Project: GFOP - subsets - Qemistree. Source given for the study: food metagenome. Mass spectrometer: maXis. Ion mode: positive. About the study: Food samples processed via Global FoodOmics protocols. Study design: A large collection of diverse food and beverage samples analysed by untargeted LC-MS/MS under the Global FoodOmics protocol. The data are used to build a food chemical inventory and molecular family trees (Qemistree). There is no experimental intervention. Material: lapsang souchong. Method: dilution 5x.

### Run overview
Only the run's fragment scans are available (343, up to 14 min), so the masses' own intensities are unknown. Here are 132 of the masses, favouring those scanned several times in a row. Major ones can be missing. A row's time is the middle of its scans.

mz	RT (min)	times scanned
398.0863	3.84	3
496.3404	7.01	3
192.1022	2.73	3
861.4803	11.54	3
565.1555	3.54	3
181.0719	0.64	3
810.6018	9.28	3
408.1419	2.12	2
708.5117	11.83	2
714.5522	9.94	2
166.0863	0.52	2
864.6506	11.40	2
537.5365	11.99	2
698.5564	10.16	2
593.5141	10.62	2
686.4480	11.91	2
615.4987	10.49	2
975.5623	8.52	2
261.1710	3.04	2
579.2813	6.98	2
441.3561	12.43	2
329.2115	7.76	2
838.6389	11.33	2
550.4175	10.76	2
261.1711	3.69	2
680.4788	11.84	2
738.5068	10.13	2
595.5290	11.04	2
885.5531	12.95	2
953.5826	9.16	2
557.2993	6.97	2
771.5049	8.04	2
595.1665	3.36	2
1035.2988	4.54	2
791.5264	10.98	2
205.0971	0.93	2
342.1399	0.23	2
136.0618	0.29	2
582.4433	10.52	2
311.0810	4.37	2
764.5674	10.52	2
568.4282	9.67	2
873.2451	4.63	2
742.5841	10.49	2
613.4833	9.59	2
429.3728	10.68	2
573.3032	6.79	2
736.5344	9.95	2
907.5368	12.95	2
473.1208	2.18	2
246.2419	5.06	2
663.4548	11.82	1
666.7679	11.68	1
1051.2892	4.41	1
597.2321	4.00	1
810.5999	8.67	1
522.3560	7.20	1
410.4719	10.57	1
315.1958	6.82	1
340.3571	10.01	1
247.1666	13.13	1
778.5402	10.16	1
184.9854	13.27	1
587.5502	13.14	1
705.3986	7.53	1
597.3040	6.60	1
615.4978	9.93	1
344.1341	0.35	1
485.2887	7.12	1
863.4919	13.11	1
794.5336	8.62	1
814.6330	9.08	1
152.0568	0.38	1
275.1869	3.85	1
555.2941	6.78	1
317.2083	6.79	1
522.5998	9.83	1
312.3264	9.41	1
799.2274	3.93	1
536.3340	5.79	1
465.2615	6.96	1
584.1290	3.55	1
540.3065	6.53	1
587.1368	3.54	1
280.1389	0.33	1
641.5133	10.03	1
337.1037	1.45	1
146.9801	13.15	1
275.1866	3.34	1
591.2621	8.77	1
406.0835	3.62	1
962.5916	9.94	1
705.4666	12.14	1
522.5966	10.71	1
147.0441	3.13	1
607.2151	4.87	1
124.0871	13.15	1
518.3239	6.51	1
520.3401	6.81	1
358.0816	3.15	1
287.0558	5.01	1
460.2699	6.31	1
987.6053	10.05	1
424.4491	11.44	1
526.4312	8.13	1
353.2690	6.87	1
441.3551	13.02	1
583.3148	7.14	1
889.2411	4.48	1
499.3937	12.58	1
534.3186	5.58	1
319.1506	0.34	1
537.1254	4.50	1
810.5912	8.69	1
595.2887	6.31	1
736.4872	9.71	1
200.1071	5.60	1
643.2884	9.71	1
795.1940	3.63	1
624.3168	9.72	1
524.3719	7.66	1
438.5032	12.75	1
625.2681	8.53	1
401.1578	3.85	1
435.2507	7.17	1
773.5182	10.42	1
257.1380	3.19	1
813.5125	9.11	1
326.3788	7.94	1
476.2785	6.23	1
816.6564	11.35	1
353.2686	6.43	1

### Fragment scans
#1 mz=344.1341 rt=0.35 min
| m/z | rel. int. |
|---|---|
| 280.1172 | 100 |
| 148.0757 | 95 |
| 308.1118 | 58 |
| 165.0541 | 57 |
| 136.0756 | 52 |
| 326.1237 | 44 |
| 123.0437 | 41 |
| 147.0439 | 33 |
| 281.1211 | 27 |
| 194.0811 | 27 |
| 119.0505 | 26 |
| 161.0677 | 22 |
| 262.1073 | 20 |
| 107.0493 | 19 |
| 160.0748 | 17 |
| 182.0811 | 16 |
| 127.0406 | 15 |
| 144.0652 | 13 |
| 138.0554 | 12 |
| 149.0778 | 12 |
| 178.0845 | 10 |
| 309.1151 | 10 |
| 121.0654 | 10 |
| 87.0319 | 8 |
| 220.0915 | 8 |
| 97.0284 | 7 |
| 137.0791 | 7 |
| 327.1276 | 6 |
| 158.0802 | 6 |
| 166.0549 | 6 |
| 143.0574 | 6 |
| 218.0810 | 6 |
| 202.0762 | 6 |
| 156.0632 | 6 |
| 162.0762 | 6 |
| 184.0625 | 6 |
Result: Likely N-Fructosyl tyrosine, O=C(O)C(Cc1ccc(O)cc1)NCC1(O)OC(CO)C(O)C1O or a close isomer (C15H21NO8, [M+H]+). Likely class: Carboxylic acids and derivatives.
Peak formulas, by exact mass: 97.0284 = C5H5O2+; 107.0493 = C7H7O+; 121.0654 = C8H9O+; 123.0437 = C7H7O2+; 136.0756 = C8H10NO+; 138.0554 = C7H8NO2+; 144.0652 = C6H10NO3+; 147.0439 = C9H7O2+; 148.0757 = C9H10NO+; 160.0748 = C10H10NO+; 162.0762 = C6H12NO4+; 165.0541 = C9H9O3+; 182.0811 = C9H12NO3+; 194.0811 = C10H12NO3+; 218.0810 = C12H12NO3+; 262.1073 = C14H16NO4+; 280.1172 = C14H18NO5+; 308.1118 = C15H18NO6+; 326.1237 = C15H20NO7+
Structure candidates for C15H21NO8 [M+H]+, most likely first: N-(1-deoxy-fructopyranos-1-yl)-tyrosine betaine, O=C(O)C(Cc1ccc(O)cc1)NCC1(O)OCC(O)C(O)C1O, p=0.16; N-Fructosyl tyrosine, O=C(O)C(Cc1ccc(O)cc1)NCC1(O)OC(CO)C(O)C1O, p=0.16; O=C(O)C(Cc1ccc(O)cc1)NCC(=O)C(O)C(O)C(O)CO, p=0.04; other, p=0.64

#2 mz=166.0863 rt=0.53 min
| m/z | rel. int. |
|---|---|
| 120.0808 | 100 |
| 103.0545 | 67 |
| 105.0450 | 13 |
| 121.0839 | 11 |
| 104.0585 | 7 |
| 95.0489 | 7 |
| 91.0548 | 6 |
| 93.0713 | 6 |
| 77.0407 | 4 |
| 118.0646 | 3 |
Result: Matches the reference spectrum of Phenylalanine. Formula C9H11NO2, ion [M+H]+, structure NC(Cc1ccccc1)C(=O)O. (Organic acids and derivatives / Carboxylic acids and derivatives).
Peak formulas, by exact mass: 91.0548 = C7H7+ benzyl/tropylium; 95.0489 = C6H7O+; 103.0545 = C8H7+; 118.0646 = C8H8N+; 120.0808 = C8H10N+ phenylalanine immonium

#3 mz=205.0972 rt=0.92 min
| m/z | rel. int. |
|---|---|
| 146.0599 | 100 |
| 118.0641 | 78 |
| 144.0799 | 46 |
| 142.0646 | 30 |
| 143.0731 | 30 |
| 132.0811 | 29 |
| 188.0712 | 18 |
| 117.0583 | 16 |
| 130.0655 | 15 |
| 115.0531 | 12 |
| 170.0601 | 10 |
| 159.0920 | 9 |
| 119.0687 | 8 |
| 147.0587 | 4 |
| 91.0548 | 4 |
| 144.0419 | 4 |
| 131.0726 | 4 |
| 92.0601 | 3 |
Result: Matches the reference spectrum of Tryptophan. Formula C11H12N2O2, ion [M+H]+, structure c1(CC(N)C(=O)O)c[nH]c2ccccc12. Regioisomers cannot be ruled out by MS2. Belongs to Indoles and derivatives.
Peak formulas, by exact mass: 91.0548 = C7H7+; 117.0583 = C8H7N+•; 130.0655 = C9H8N+ indolylmethyl (quinolinium); 132.0811 = C9H10N+; 142.0646 = C10H8N+; 143.0731 = C10H9N+•; 144.0799 = C10H10N+; 146.0599 = C9H8NO+; 159.0920 = C10H11N2+ tryptophan immonium; 170.0601 = C11H8NO+; 188.0712 = C11H10NO2+

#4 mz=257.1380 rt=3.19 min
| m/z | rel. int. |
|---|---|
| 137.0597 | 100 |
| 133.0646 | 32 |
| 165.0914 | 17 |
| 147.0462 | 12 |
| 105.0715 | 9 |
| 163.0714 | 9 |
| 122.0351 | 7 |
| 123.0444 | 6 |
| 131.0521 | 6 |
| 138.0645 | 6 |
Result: [M+H]+ of C13H20O5; best candidate, uncertain: 2-[4-(3-Hydroxypropyl)-2-methoxyphenoxy]-1,3-propanediol, COc1cc(CCCO)ccc1OC(CO)CO.
Peak formulas, by exact mass: 123.0444 = C7H7O2+; 133.0646 = C9H9O+; 137.0597 = C8H9O2+; 165.0914 = C10H13O2+
Structure candidates for C13H20O5 [M+H]+, most likely first: 2-[4-(3-Hydroxypropyl)-2-methoxyphenoxy]-1,3-propanediol, COc1cc(CCCO)ccc1OC(CO)CO, p=0.63; other, p=0.37

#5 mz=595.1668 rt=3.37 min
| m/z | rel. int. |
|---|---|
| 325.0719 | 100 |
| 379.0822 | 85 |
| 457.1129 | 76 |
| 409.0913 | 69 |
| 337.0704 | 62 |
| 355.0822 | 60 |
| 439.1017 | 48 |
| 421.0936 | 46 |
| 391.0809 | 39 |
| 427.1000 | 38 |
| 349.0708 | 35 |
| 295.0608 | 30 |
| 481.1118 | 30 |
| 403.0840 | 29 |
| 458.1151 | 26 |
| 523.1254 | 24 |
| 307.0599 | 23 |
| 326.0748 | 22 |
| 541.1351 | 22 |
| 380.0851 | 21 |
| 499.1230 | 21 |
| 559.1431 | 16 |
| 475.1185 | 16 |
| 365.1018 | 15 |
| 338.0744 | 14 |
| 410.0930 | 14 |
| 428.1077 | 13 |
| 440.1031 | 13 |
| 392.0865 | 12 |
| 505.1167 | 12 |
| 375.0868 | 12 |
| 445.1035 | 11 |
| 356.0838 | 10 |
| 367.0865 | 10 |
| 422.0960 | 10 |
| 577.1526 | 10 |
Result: [M+H]+, C27H30O15, O=c1cc(-c2ccc(O)cc2)oc2c(C3OC(CO)C(O)C(O)C3O)c(O)c(C3OC(CO)C(O)C(O)C3O)c(O)c12, Vicenin 2 [level 2] Ambiguous: 5,7-dihydroxy-3-(4-hydroxyphenyl)-6,8-bis[3,4,5-trihydroxy-6-(hydroxymethyl)oxan-2-yl]chromen-4-one (O=c1c(-c2ccc(O)cc2)coc2c(C3OC(CO)C(O)C(O)C3O)c(O)c(C3OC(CO)C(O)C(O)C3O)c(O)c12) fits too. Belongs to Flavonoids.
Peak formulas, by exact mass: 295.0608 = C17H11O5+; 307.0599 = C18H11O5+; 325.0719 = C18H13O6+; 337.0704 = C19H13O6+; 355.0822 = C19H15O7+; 365.1018 = C21H17O6+; 457.1129 = C23H21O10+; 481.1118 = C25H21O10+; 499.1230 = C25H23O11+; 523.1254 = C27H23O11+; 541.1351 = C27H25O12+; 559.1431 = C27H27O13+

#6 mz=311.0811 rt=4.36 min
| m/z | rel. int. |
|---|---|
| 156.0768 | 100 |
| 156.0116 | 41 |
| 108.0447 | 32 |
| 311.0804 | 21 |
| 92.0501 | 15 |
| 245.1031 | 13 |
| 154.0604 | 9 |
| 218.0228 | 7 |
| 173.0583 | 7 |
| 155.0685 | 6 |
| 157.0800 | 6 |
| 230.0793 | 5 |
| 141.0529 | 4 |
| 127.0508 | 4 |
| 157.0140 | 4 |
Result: Likely Sulfadimethoxine, COc1cc(NS(=O)(=O)c2ccc(N)cc2)nc(OC)n1 (C12H14N4O4S, [M+H]+). Likely class: Benzene and substituted derivatives.
Peak formulas, by exact mass: 92.0501 = C6H6N+; 108.0447 = C6H6NO+; 154.0604 = C6H8N3O2+; 156.0116 = C6H6NO2S+; 156.0768 = C6H10N3O2+; 218.0228 = C6H8N3O4S+; 245.1031 = C12H13N4O2+; 311.0804 = C12H15N4O4S+ precursor
Structure candidates for C12H14N4O4S [M+H]+, most likely first: Sulfadimethoxine, COc1cc(NS(=O)(=O)c2ccc(N)cc2)nc(OC)n1, p=0.79; sulphamoprine, COc1cc(OC)nc(NS(=O)(=O)c2ccc(N)cc2)n1, p=0.09; Sulfadoxine, COc1ncnc(NS(=O)(=O)c2ccc(N)cc2)c1OC, p=0.05; other, p=0.07

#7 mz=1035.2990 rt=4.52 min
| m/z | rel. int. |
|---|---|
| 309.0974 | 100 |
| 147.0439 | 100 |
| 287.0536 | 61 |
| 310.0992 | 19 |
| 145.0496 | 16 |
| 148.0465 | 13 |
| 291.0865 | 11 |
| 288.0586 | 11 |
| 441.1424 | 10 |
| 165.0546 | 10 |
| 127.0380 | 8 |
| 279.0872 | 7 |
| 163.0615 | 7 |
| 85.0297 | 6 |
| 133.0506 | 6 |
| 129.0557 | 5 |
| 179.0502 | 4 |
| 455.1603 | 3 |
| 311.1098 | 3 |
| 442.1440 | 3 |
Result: [M+H]+ of C47H54O26; a weak lead is CC1OC(OCC2OC(Oc3c(-c4ccc(O)cc4)oc4cc(O)cc(O)c4c3=O)C(OC(=O)C=Cc3ccc(O)cc3)C(OC3OCC(O)C(O)C3O)C2O)C(O)C(OC2OC(CO)C(O)C(O)C2O)C1O or something close to it. Likely class: Flavonoids.
Peak formulas, by exact mass: 129.0557 = C6H9O3+; 145.0496 = C6H9O4+; 147.0439 = C9H7O2+; 165.0546 = C9H9O3+; 279.0872 = C14H15O6+; 291.0865 = C15H15O6+; 309.0974 = C15H17O7+
Structure candidates for C47H54O26 [M+H]+, most likely first: CC1OC(OCC2OC(Oc3c(-c4ccc(O)cc4)oc4cc(O)cc(O)c4c3=O)C(OC(=O)C=Cc3ccc(O)cc3)C(OC3OCC(O)C(O)C3O)C2O)C(O)C(OC2OC(CO)C(O)C(O)C2O)C1O, p=0.40; CC1OC(OCC2OC(Oc3c(-c4ccc(O)cc4)oc4cc(O)cc(O)c4c3=O)C(OC(=O)C=Cc3ccc(O)cc3)C(OC3OC(CO)C(O)C(O)C3O)C2O)C(O)C(OC2OCC(O)C(O)C2O)C1O (in silico), p=0.04; other, p=0.56

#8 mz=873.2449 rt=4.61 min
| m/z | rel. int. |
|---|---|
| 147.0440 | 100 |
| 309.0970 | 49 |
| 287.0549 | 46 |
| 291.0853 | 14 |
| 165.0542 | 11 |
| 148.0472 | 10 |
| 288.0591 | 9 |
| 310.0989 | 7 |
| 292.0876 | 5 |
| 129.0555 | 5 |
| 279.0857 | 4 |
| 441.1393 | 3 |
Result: Putatively camellikaempferoside A (C41H44O21, [M+H]+): C(=O)(C=Cc1ccc(O)cc1)OC1C(Oc2c(-c3ccc(O)cc3)oc3cc(O)cc(O)c3c2=O)OC(COC2OC(C)C(O)C(O)C2O)C(O)C1OC1OCC(O)C(O)C1O No standard was run, so an isomer is possible. Belongs to Phenylpropanoids and polyketides > Flavonoids.
Peak formulas, by exact mass: 129.0555 = C6H9O3+; 147.0440 = C9H7O2+; 165.0542 = C9H9O3+; 279.0857 = C14H15O6+; 287.0549 = C15H11O6+; 291.0853 = C15H15O6+; 309.0970 = C15H17O7+; 441.1393 = C20H25O11+

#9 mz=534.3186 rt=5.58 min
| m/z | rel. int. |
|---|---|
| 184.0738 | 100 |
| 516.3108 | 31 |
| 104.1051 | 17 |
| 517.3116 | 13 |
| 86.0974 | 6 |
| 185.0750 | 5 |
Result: Tentatively the lipid LPC 18:3;O (C26H48NO8P, [M+H]+).
Peak formulas, by exact mass: 86.0974 = C5H12N+; 184.0738 = C5H15NO4P+; 516.3108 = C26H47NO7P+

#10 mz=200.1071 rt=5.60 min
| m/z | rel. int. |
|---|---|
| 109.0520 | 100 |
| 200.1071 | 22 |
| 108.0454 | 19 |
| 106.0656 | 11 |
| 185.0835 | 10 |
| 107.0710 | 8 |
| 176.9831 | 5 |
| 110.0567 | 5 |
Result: [M+H]+ of C13H13NO; a weak lead is 3-(4-methylanilino)phenol, Cc1ccc(Nc2cccc(O)c2)cc1 or something close to it. Likely class: Benzene and substituted derivatives.
Peak formulas, by exact mass: 106.0656 = C7H8N+; 109.0520 = C6H7NO+•; 200.1071 = C13H14NO+ precursor

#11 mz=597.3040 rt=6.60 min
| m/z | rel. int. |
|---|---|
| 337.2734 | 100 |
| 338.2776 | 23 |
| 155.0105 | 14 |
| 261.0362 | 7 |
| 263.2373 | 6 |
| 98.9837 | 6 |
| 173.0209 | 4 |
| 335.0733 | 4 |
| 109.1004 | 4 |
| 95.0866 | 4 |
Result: Tentatively the lipid LPI 18:2 (C27H49O12P, [M+H]+).
Peak formulas, by exact mass: 98.9837 = H4O4P+; 155.0105 = C3H8O5P+; 173.0209 = C3H10O6P+; 261.0362 = C6H14O9P+; 263.2373 = C18H31O+; 335.0733 = C9H20O11P+; 337.2734 = C21H37O3+

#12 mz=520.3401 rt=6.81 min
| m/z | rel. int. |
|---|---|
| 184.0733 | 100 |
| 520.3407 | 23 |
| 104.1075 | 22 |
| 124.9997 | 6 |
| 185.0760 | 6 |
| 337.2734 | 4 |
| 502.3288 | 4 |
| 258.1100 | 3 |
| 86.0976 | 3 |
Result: Level 3: LPC 18:2 | C26H50NO7P | [M+H]+. Double-bond position and branching are not determined.
Peak formulas, by exact mass: 104.1075 = C5H14NO+; 124.9997 = C2H6O4P+; 184.0733 = C5H15NO4P+; 520.3407 = C26H51NO7P+ precursor

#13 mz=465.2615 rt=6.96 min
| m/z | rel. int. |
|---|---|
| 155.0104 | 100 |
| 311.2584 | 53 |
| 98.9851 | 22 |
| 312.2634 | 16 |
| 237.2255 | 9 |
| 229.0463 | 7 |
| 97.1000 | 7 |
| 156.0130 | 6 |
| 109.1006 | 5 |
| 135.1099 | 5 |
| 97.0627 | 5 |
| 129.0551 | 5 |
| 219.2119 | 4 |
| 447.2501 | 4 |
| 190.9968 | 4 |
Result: Tentatively the lipid LPG 16:1 (C22H43O9P, [M+H-H2O]+).
Peak formulas, by exact mass: 98.9851 = H4O4P+; 109.1006 = C8H13+; 129.0551 = C6H9O3+; 155.0104 = C3H8O5P+; 229.0463 = C6H14O7P+; 311.2584 = C19H35O3+; 447.2501 = C22H40O7P+

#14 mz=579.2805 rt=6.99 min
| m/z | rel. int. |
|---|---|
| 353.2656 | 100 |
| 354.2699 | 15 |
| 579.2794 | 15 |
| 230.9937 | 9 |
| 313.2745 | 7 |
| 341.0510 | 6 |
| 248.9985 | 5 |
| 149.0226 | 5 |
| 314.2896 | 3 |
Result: Probably SQMG 16:0, C25H48O11S, as [M+Na]+.
Peak formulas, by exact mass: 149.0226 = C8H5O3+; 230.9937 = C6H8NaO6S+; 313.2745 = C19H37O3+; 341.0510 = C9H18NaO10S+; 353.2656 = C19H38NaO4+; 579.2794 = C25H48NaO11S+ precursor

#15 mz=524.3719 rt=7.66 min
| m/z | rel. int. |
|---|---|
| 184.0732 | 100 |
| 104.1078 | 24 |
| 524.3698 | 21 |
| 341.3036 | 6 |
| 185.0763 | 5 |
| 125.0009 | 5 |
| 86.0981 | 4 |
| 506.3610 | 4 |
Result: [M+H]+ of LPC 18:0, C26H54NO7P (rule-based lipid annotation). Branching and the place of the chain on the backbone are not determined.
Peak formulas, by exact mass: 104.1078 = C5H14NO+; 184.0732 = C5H15NO4P+; 341.3036 = C21H41O3+; 524.3698 = C26H55NO7P+ precursor

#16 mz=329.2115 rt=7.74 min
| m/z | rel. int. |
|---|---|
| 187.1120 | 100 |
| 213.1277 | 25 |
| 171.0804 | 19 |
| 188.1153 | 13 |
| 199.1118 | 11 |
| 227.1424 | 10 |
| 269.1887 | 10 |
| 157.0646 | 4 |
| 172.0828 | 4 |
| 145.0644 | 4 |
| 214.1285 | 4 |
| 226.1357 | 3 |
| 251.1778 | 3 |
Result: [M+H]+ of C21H28O3; best candidate, uncertain: methyl 7-oxodehydroabietate, COC(=O)C1(C)CCCC2(C)c3ccc(C(C)C)cc3C(=O)CC12. Likely class: Prenol lipids.
Peak formulas, by exact mass: 145.0644 = C10H9O+; 157.0646 = C11H9O+; 171.0804 = C12H11O+; 187.1120 = C13H15O+; 199.1118 = C14H15O+; 213.1277 = C15H17O+; 227.1424 = C16H19O+
Structure candidates for C21H28O3 [M+H]+, most likely first: methyl 7-oxodehydroabietate, COC(=O)C1(C)CCCC2(C)c3ccc(C(C)C)cc3C(=O)CC12, p=0.54; Cc1c(C(C)C)ccc2c1C(=O)CC1C(C)(C(=O)O)CCCC21C, p=0.04; other, p=0.42

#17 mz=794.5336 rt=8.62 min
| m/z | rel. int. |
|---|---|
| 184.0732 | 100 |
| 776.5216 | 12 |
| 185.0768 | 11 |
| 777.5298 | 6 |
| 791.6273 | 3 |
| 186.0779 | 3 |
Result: Lipid PC 36:6;O (C44H76NO9P, [M+H]+); chains and positions are not fixed.
Peak formulas, by exact mass: 184.0732 = C5H15NO4P+; 776.5216 = C44H75NO8P+

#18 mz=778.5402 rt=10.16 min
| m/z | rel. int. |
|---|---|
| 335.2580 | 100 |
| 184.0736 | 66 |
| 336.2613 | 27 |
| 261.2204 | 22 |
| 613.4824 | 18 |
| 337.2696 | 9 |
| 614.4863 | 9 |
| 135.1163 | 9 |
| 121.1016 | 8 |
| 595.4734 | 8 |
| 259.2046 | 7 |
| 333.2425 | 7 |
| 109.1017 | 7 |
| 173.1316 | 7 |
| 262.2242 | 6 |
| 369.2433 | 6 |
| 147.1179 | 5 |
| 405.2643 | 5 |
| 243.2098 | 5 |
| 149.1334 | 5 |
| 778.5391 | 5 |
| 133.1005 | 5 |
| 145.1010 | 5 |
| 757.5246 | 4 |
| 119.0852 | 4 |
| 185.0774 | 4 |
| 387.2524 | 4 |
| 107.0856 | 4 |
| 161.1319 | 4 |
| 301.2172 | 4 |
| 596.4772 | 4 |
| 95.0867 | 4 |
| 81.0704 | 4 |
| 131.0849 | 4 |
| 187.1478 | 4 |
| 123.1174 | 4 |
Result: Fragments are those of a phosphatidylcholine. Mass fits PC 36:6, C44H76NO8P, as [M+H]+. Only the total of carbons and double bonds is known.
Peak formulas, by exact mass: 107.0856 = C8H11+; 109.1017 = C8H13+; 119.0852 = C9H11+; 121.1016 = C9H13+; 133.1005 = C10H13+; 135.1163 = C10H15+; 145.1010 = C11H13+; 149.1334 = C11H17+; 173.1316 = C13H17+; 184.0736 = C5H15NO4P+; 243.2098 = C18H27+; 259.2046 = C18H27O+; 261.2204 = C18H29O+; 333.2425 = C21H33O3+; 335.2580 = C21H35O3+; 369.2433 = C24H33O3+; 405.2643 = C24H37O5+; 595.4734 = C39H63O4+; 778.5391 = C44H77NO8P+ precursor

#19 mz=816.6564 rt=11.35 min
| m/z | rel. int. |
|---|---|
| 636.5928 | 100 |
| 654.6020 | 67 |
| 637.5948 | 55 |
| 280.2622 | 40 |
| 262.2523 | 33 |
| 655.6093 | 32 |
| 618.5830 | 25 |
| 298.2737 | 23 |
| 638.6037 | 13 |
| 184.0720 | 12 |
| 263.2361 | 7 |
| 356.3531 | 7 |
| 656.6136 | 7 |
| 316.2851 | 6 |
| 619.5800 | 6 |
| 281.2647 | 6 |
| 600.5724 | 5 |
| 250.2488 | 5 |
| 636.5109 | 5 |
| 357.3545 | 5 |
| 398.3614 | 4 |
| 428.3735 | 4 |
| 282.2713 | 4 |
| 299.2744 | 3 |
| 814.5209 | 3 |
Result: Tentatively the lipid HexCer 40:1;O4 (C46H89NO10, [M+H]+).
Peak formulas, by exact mass: 262.2523 = C18H32N+; 263.2361 = C18H31O+; 298.2737 = C18H36NO2+; 316.2851 = C18H38NO3+; 356.3531 = C22H46NO2+; 398.3614 = C24H48NO3+; 428.3735 = C25H50NO4+; 618.5830 = C40H76NO3+; 619.5800 = C44H75O+; 636.5928 = C40H78NO4+; 637.5948 = C44H77O2+; 654.6020 = C40H80NO5+

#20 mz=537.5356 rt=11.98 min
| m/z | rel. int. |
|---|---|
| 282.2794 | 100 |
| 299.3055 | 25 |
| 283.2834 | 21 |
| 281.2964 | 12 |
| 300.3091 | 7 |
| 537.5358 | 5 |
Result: [M+H]+ of C34H68N2O2; a weak lead is N-[2-(hexadecanoylamino)ethyl]hexadecanamide, CCCCCCCCCCCCCCCC(=O)NCCNC(=O)CCCCCCCCCCCCCCC or something close to it. Likely class: Fatty Acyls.
Peak formulas, by exact mass: 281.2964 = C18H37N2+; 282.2794 = C18H36NO+; 299.3055 = C18H39N2O+; 537.5358 = C34H69N2O2+ precursor

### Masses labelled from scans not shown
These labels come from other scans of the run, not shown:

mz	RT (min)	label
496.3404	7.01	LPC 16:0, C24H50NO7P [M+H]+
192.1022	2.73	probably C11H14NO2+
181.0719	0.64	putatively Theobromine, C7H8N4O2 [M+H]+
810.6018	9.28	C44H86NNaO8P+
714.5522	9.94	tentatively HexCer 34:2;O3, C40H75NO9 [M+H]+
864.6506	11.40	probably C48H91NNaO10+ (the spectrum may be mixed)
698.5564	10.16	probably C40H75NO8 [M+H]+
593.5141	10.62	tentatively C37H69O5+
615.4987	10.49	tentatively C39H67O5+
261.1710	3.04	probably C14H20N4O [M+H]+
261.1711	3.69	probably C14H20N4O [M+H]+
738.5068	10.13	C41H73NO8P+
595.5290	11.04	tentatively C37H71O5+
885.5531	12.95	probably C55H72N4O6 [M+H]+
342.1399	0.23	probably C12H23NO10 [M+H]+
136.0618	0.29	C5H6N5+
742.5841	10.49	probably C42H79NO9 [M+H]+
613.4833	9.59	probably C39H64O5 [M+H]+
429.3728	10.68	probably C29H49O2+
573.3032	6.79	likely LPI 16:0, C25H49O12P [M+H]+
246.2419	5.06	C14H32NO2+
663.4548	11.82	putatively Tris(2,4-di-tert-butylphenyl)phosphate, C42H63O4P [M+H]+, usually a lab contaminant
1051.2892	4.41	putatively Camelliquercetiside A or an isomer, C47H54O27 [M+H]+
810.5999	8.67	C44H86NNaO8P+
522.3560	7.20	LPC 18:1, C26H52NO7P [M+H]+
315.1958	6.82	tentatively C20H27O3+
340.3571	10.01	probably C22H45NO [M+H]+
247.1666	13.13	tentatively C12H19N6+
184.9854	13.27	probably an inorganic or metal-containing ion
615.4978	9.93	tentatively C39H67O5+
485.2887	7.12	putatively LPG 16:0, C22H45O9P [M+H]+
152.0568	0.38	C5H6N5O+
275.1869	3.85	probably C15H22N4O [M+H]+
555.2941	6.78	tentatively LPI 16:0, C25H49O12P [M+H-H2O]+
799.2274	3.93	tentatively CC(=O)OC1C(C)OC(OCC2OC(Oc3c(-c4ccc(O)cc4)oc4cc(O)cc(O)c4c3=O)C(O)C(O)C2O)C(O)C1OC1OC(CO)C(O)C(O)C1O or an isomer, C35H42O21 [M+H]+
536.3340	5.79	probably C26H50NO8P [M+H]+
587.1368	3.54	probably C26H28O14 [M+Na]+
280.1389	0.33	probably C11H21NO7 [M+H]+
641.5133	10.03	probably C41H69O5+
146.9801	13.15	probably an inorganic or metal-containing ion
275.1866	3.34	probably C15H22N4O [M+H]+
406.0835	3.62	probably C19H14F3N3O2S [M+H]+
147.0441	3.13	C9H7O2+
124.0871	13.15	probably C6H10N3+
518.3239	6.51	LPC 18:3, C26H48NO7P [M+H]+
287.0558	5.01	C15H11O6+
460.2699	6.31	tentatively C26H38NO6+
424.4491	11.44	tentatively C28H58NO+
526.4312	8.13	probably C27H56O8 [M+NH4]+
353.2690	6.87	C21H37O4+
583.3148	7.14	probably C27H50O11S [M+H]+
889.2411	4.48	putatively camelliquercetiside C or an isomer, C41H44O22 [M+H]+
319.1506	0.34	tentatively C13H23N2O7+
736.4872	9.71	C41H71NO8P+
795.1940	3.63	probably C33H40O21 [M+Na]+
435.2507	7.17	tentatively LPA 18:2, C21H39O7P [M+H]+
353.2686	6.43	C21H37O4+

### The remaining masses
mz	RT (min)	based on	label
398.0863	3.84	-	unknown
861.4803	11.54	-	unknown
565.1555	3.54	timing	probably [M+H]+ of the molecule that gives 587.1368 (C26H28O14)
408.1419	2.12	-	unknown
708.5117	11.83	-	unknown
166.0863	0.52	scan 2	putatively Phenylalanine, C9H11NO2 [M+H]+
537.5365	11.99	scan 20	tentatively N-[2-(hexadecanoylamino)ethyl]hexadecanamide or an isomer, C34H68N2O2 [M+H]+, usually a lab contaminant
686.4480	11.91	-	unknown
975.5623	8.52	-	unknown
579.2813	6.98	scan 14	likely SQMG 16:0, C25H48O11S [M+Na]+
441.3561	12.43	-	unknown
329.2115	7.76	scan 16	tentatively methyl 7-oxodehydroabietate, C21H28O3 [M+H]+
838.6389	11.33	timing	probably [M+Na]+ of the molecule that gives 816.6564 (tentatively HexCer 40:1;O4)
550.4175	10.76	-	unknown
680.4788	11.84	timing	probably [M+NH4]+ of the molecule that gives 663.4548 (putatively Tris(2,4-di-tert-butylphenyl)phosphate), usually a lab contaminant
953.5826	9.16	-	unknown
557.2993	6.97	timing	probably [M+H]+ of the molecule that gives 579.2813 (likely SQMG 16:0)
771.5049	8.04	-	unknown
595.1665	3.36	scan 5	putatively Vicenin 2 or an isomer, C27H30O15 [M+H]+
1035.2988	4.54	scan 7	tentatively CC1OC(OCC2OC(Oc3c(-c4ccc(O)cc4)oc4cc(O)cc(O)c4c3=O)C(OC(=O)C=Cc3ccc(O)cc3)C(OC3OCC(O)C(O)C3O)C2O)C(O)C(OC2OC(CO)C(O)C(O)C2O)C1O or an isomer, C47H54O26 [M+H]+
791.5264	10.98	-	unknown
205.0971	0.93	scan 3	putatively Tryptophan, C11H12N2O2 [M+H]+
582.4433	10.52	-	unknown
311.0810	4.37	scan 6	likely Sulfadimethoxine, C12H14N4O4S [M+H]+, often an added standard
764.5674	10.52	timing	probably [M+Na]+ of the molecule that gives 742.5841 (C42H79NO9)
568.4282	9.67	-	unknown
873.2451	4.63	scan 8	putatively camellikaempferoside A or an isomer, C41H44O21 [M+H]+
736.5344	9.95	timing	probably [M+Na]+ of the molecule that gives 714.5522 (tentatively HexCer 34:2;O3)
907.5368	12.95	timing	probably [M+Na]+ of the molecule that gives 885.5531 (C55H72N4O6)
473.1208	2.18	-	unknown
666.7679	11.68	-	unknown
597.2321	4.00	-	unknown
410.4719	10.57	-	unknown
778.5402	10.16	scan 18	PC 36:6, C44H76NO8P [M+H]+
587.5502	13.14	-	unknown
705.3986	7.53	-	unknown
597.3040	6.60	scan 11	tentatively LPI 18:2, C27H49O12P [M+H]+
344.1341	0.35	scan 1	likely N-Fructosyl tyrosine or an isomer, C15H21NO8 [M+H]+
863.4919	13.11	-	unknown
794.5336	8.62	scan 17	PC 36:6;O, C44H76NO9P [M+H]+
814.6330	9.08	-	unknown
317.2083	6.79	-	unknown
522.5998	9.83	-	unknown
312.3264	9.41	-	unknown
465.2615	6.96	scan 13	tentatively LPG 16:1, C22H43O9P [M+H-H2O]+
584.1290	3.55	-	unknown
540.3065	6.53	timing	probably [M+Na]+ of the molecule that gives 518.3239 (LPC 18:3)
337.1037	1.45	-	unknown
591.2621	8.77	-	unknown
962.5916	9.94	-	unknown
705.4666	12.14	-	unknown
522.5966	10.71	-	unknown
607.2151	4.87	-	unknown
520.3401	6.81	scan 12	LPC 18:2, C26H50NO7P [M+H]+
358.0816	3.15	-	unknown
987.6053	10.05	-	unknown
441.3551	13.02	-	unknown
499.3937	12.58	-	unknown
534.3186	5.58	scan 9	tentatively LPC 18:3;O, C26H48NO8P [M+H]+
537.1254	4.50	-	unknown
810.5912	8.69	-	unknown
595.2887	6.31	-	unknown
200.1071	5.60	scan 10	tentatively 3-(4-methylanilino)phenol or an isomer, C13H13NO [M+H]+
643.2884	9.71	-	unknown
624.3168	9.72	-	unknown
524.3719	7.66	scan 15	LPC 18:0, C26H54NO7P [M+H]+
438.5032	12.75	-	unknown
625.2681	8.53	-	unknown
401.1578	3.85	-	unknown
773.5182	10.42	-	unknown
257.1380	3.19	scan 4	tentatively 2-[4-(3-Hydroxypropyl)-2-methoxyphenoxy]-1,3-propanediol, C13H20O5 [M+H]+
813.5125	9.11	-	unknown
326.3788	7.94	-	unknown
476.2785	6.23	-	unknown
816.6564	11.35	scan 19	tentatively HexCer 40:1;O4, C46H89NO10 [M+H]+

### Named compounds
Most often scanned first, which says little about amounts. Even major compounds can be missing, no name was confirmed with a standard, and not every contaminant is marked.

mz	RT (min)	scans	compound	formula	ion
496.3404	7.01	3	LPC 16:0	C24H50NO7P	[M+H]+
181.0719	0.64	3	putatively Theobromine	C7H8N4O2	[M+H]+
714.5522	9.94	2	tentatively HexCer 34:2;O3	C40H75NO9	[M+H]+
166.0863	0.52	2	putatively Phenylalanine	C9H11NO2	[M+H]+
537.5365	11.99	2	tentatively N-[2-(hexadecanoylamino)ethyl]hexadecanamide or an isomer, usually a lab contaminant	C34H68N2O2	[M+H]+
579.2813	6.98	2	likely SQMG 16:0	C25H48O11S	[M+Na]+
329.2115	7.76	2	tentatively methyl 7-oxodehydroabietate	C21H28O3	[M+H]+
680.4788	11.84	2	putatively Tris(2,4-di-tert-butylphenyl)phosphate, usually a lab contaminant	C42H63O4P	probably [M+NH4]+
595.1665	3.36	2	putatively Vicenin 2 or an isomer	C27H30O15	[M+H]+
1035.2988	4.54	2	tentatively CC1OC(OCC2OC(Oc3c(-c4ccc(O)cc4)oc4cc(O)cc(O)c4c3=O)C(OC(=O)C=Cc3ccc(O)cc3)C(OC3OCC(O)C(O)C3O)C2O)C(O)C(OC2OC(CO)C(O)C(O)C2O)C1O or an isomer	C47H54O26	[M+H]+
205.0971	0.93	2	putatively Tryptophan	C11H12N2O2	[M+H]+
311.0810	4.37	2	likely Sulfadimethoxine, often an added standard	C12H14N4O4S	[M+H]+
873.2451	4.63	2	putatively camellikaempferoside A or an isomer	C41H44O21	[M+H]+
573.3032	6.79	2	likely LPI 16:0	C25H49O12P	[M+H]+
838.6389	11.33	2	tentatively HexCer 40:1;O4	C46H89NO10	probably [M+Na]+
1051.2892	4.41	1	putatively Camelliquercetiside A or an isomer	C47H54O27	[M+H]+
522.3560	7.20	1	LPC 18:1	C26H52NO7P	[M+H]+
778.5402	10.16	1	PC 36:6	C44H76NO8P	[M+H]+
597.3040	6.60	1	tentatively LPI 18:2	C27H49O12P	[M+H]+
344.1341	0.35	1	likely N-Fructosyl tyrosine or an isomer	C15H21NO8	[M+H]+
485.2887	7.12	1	putatively LPG 16:0	C22H45O9P	[M+H]+
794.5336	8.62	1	PC 36:6;O	C44H76NO9P	[M+H]+
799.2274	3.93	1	tentatively CC(=O)OC1C(C)OC(OCC2OC(Oc3c(-c4ccc(O)cc4)oc4cc(O)cc(O)c4c3=O)C(O)C(O)C2O)C(O)C1OC1OC(CO)C(O)C(O)C1O or an isomer	C35H42O21	[M+H]+
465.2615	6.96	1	tentatively LPG 16:1	C22H43O9P	[M+H-H2O]+
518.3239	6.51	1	LPC 18:3	C26H48NO7P	[M+H]+
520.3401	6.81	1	LPC 18:2	C26H50NO7P	[M+H]+
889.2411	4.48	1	putatively camelliquercetiside C or an isomer	C41H44O22	[M+H]+
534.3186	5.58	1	tentatively LPC 18:3;O	C26H48NO8P	[M+H]+
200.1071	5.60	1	tentatively 3-(4-methylanilino)phenol or an isomer	C13H13NO	[M+H]+
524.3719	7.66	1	LPC 18:0	C26H54NO7P	[M+H]+
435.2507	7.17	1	tentatively LPA 18:2	C21H39O7P	[M+H]+
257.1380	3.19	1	tentatively 2-[4-(3-Hydroxypropyl)-2-methoxyphenoxy]-1,3-propanediol	C13H20O5	[M+H]+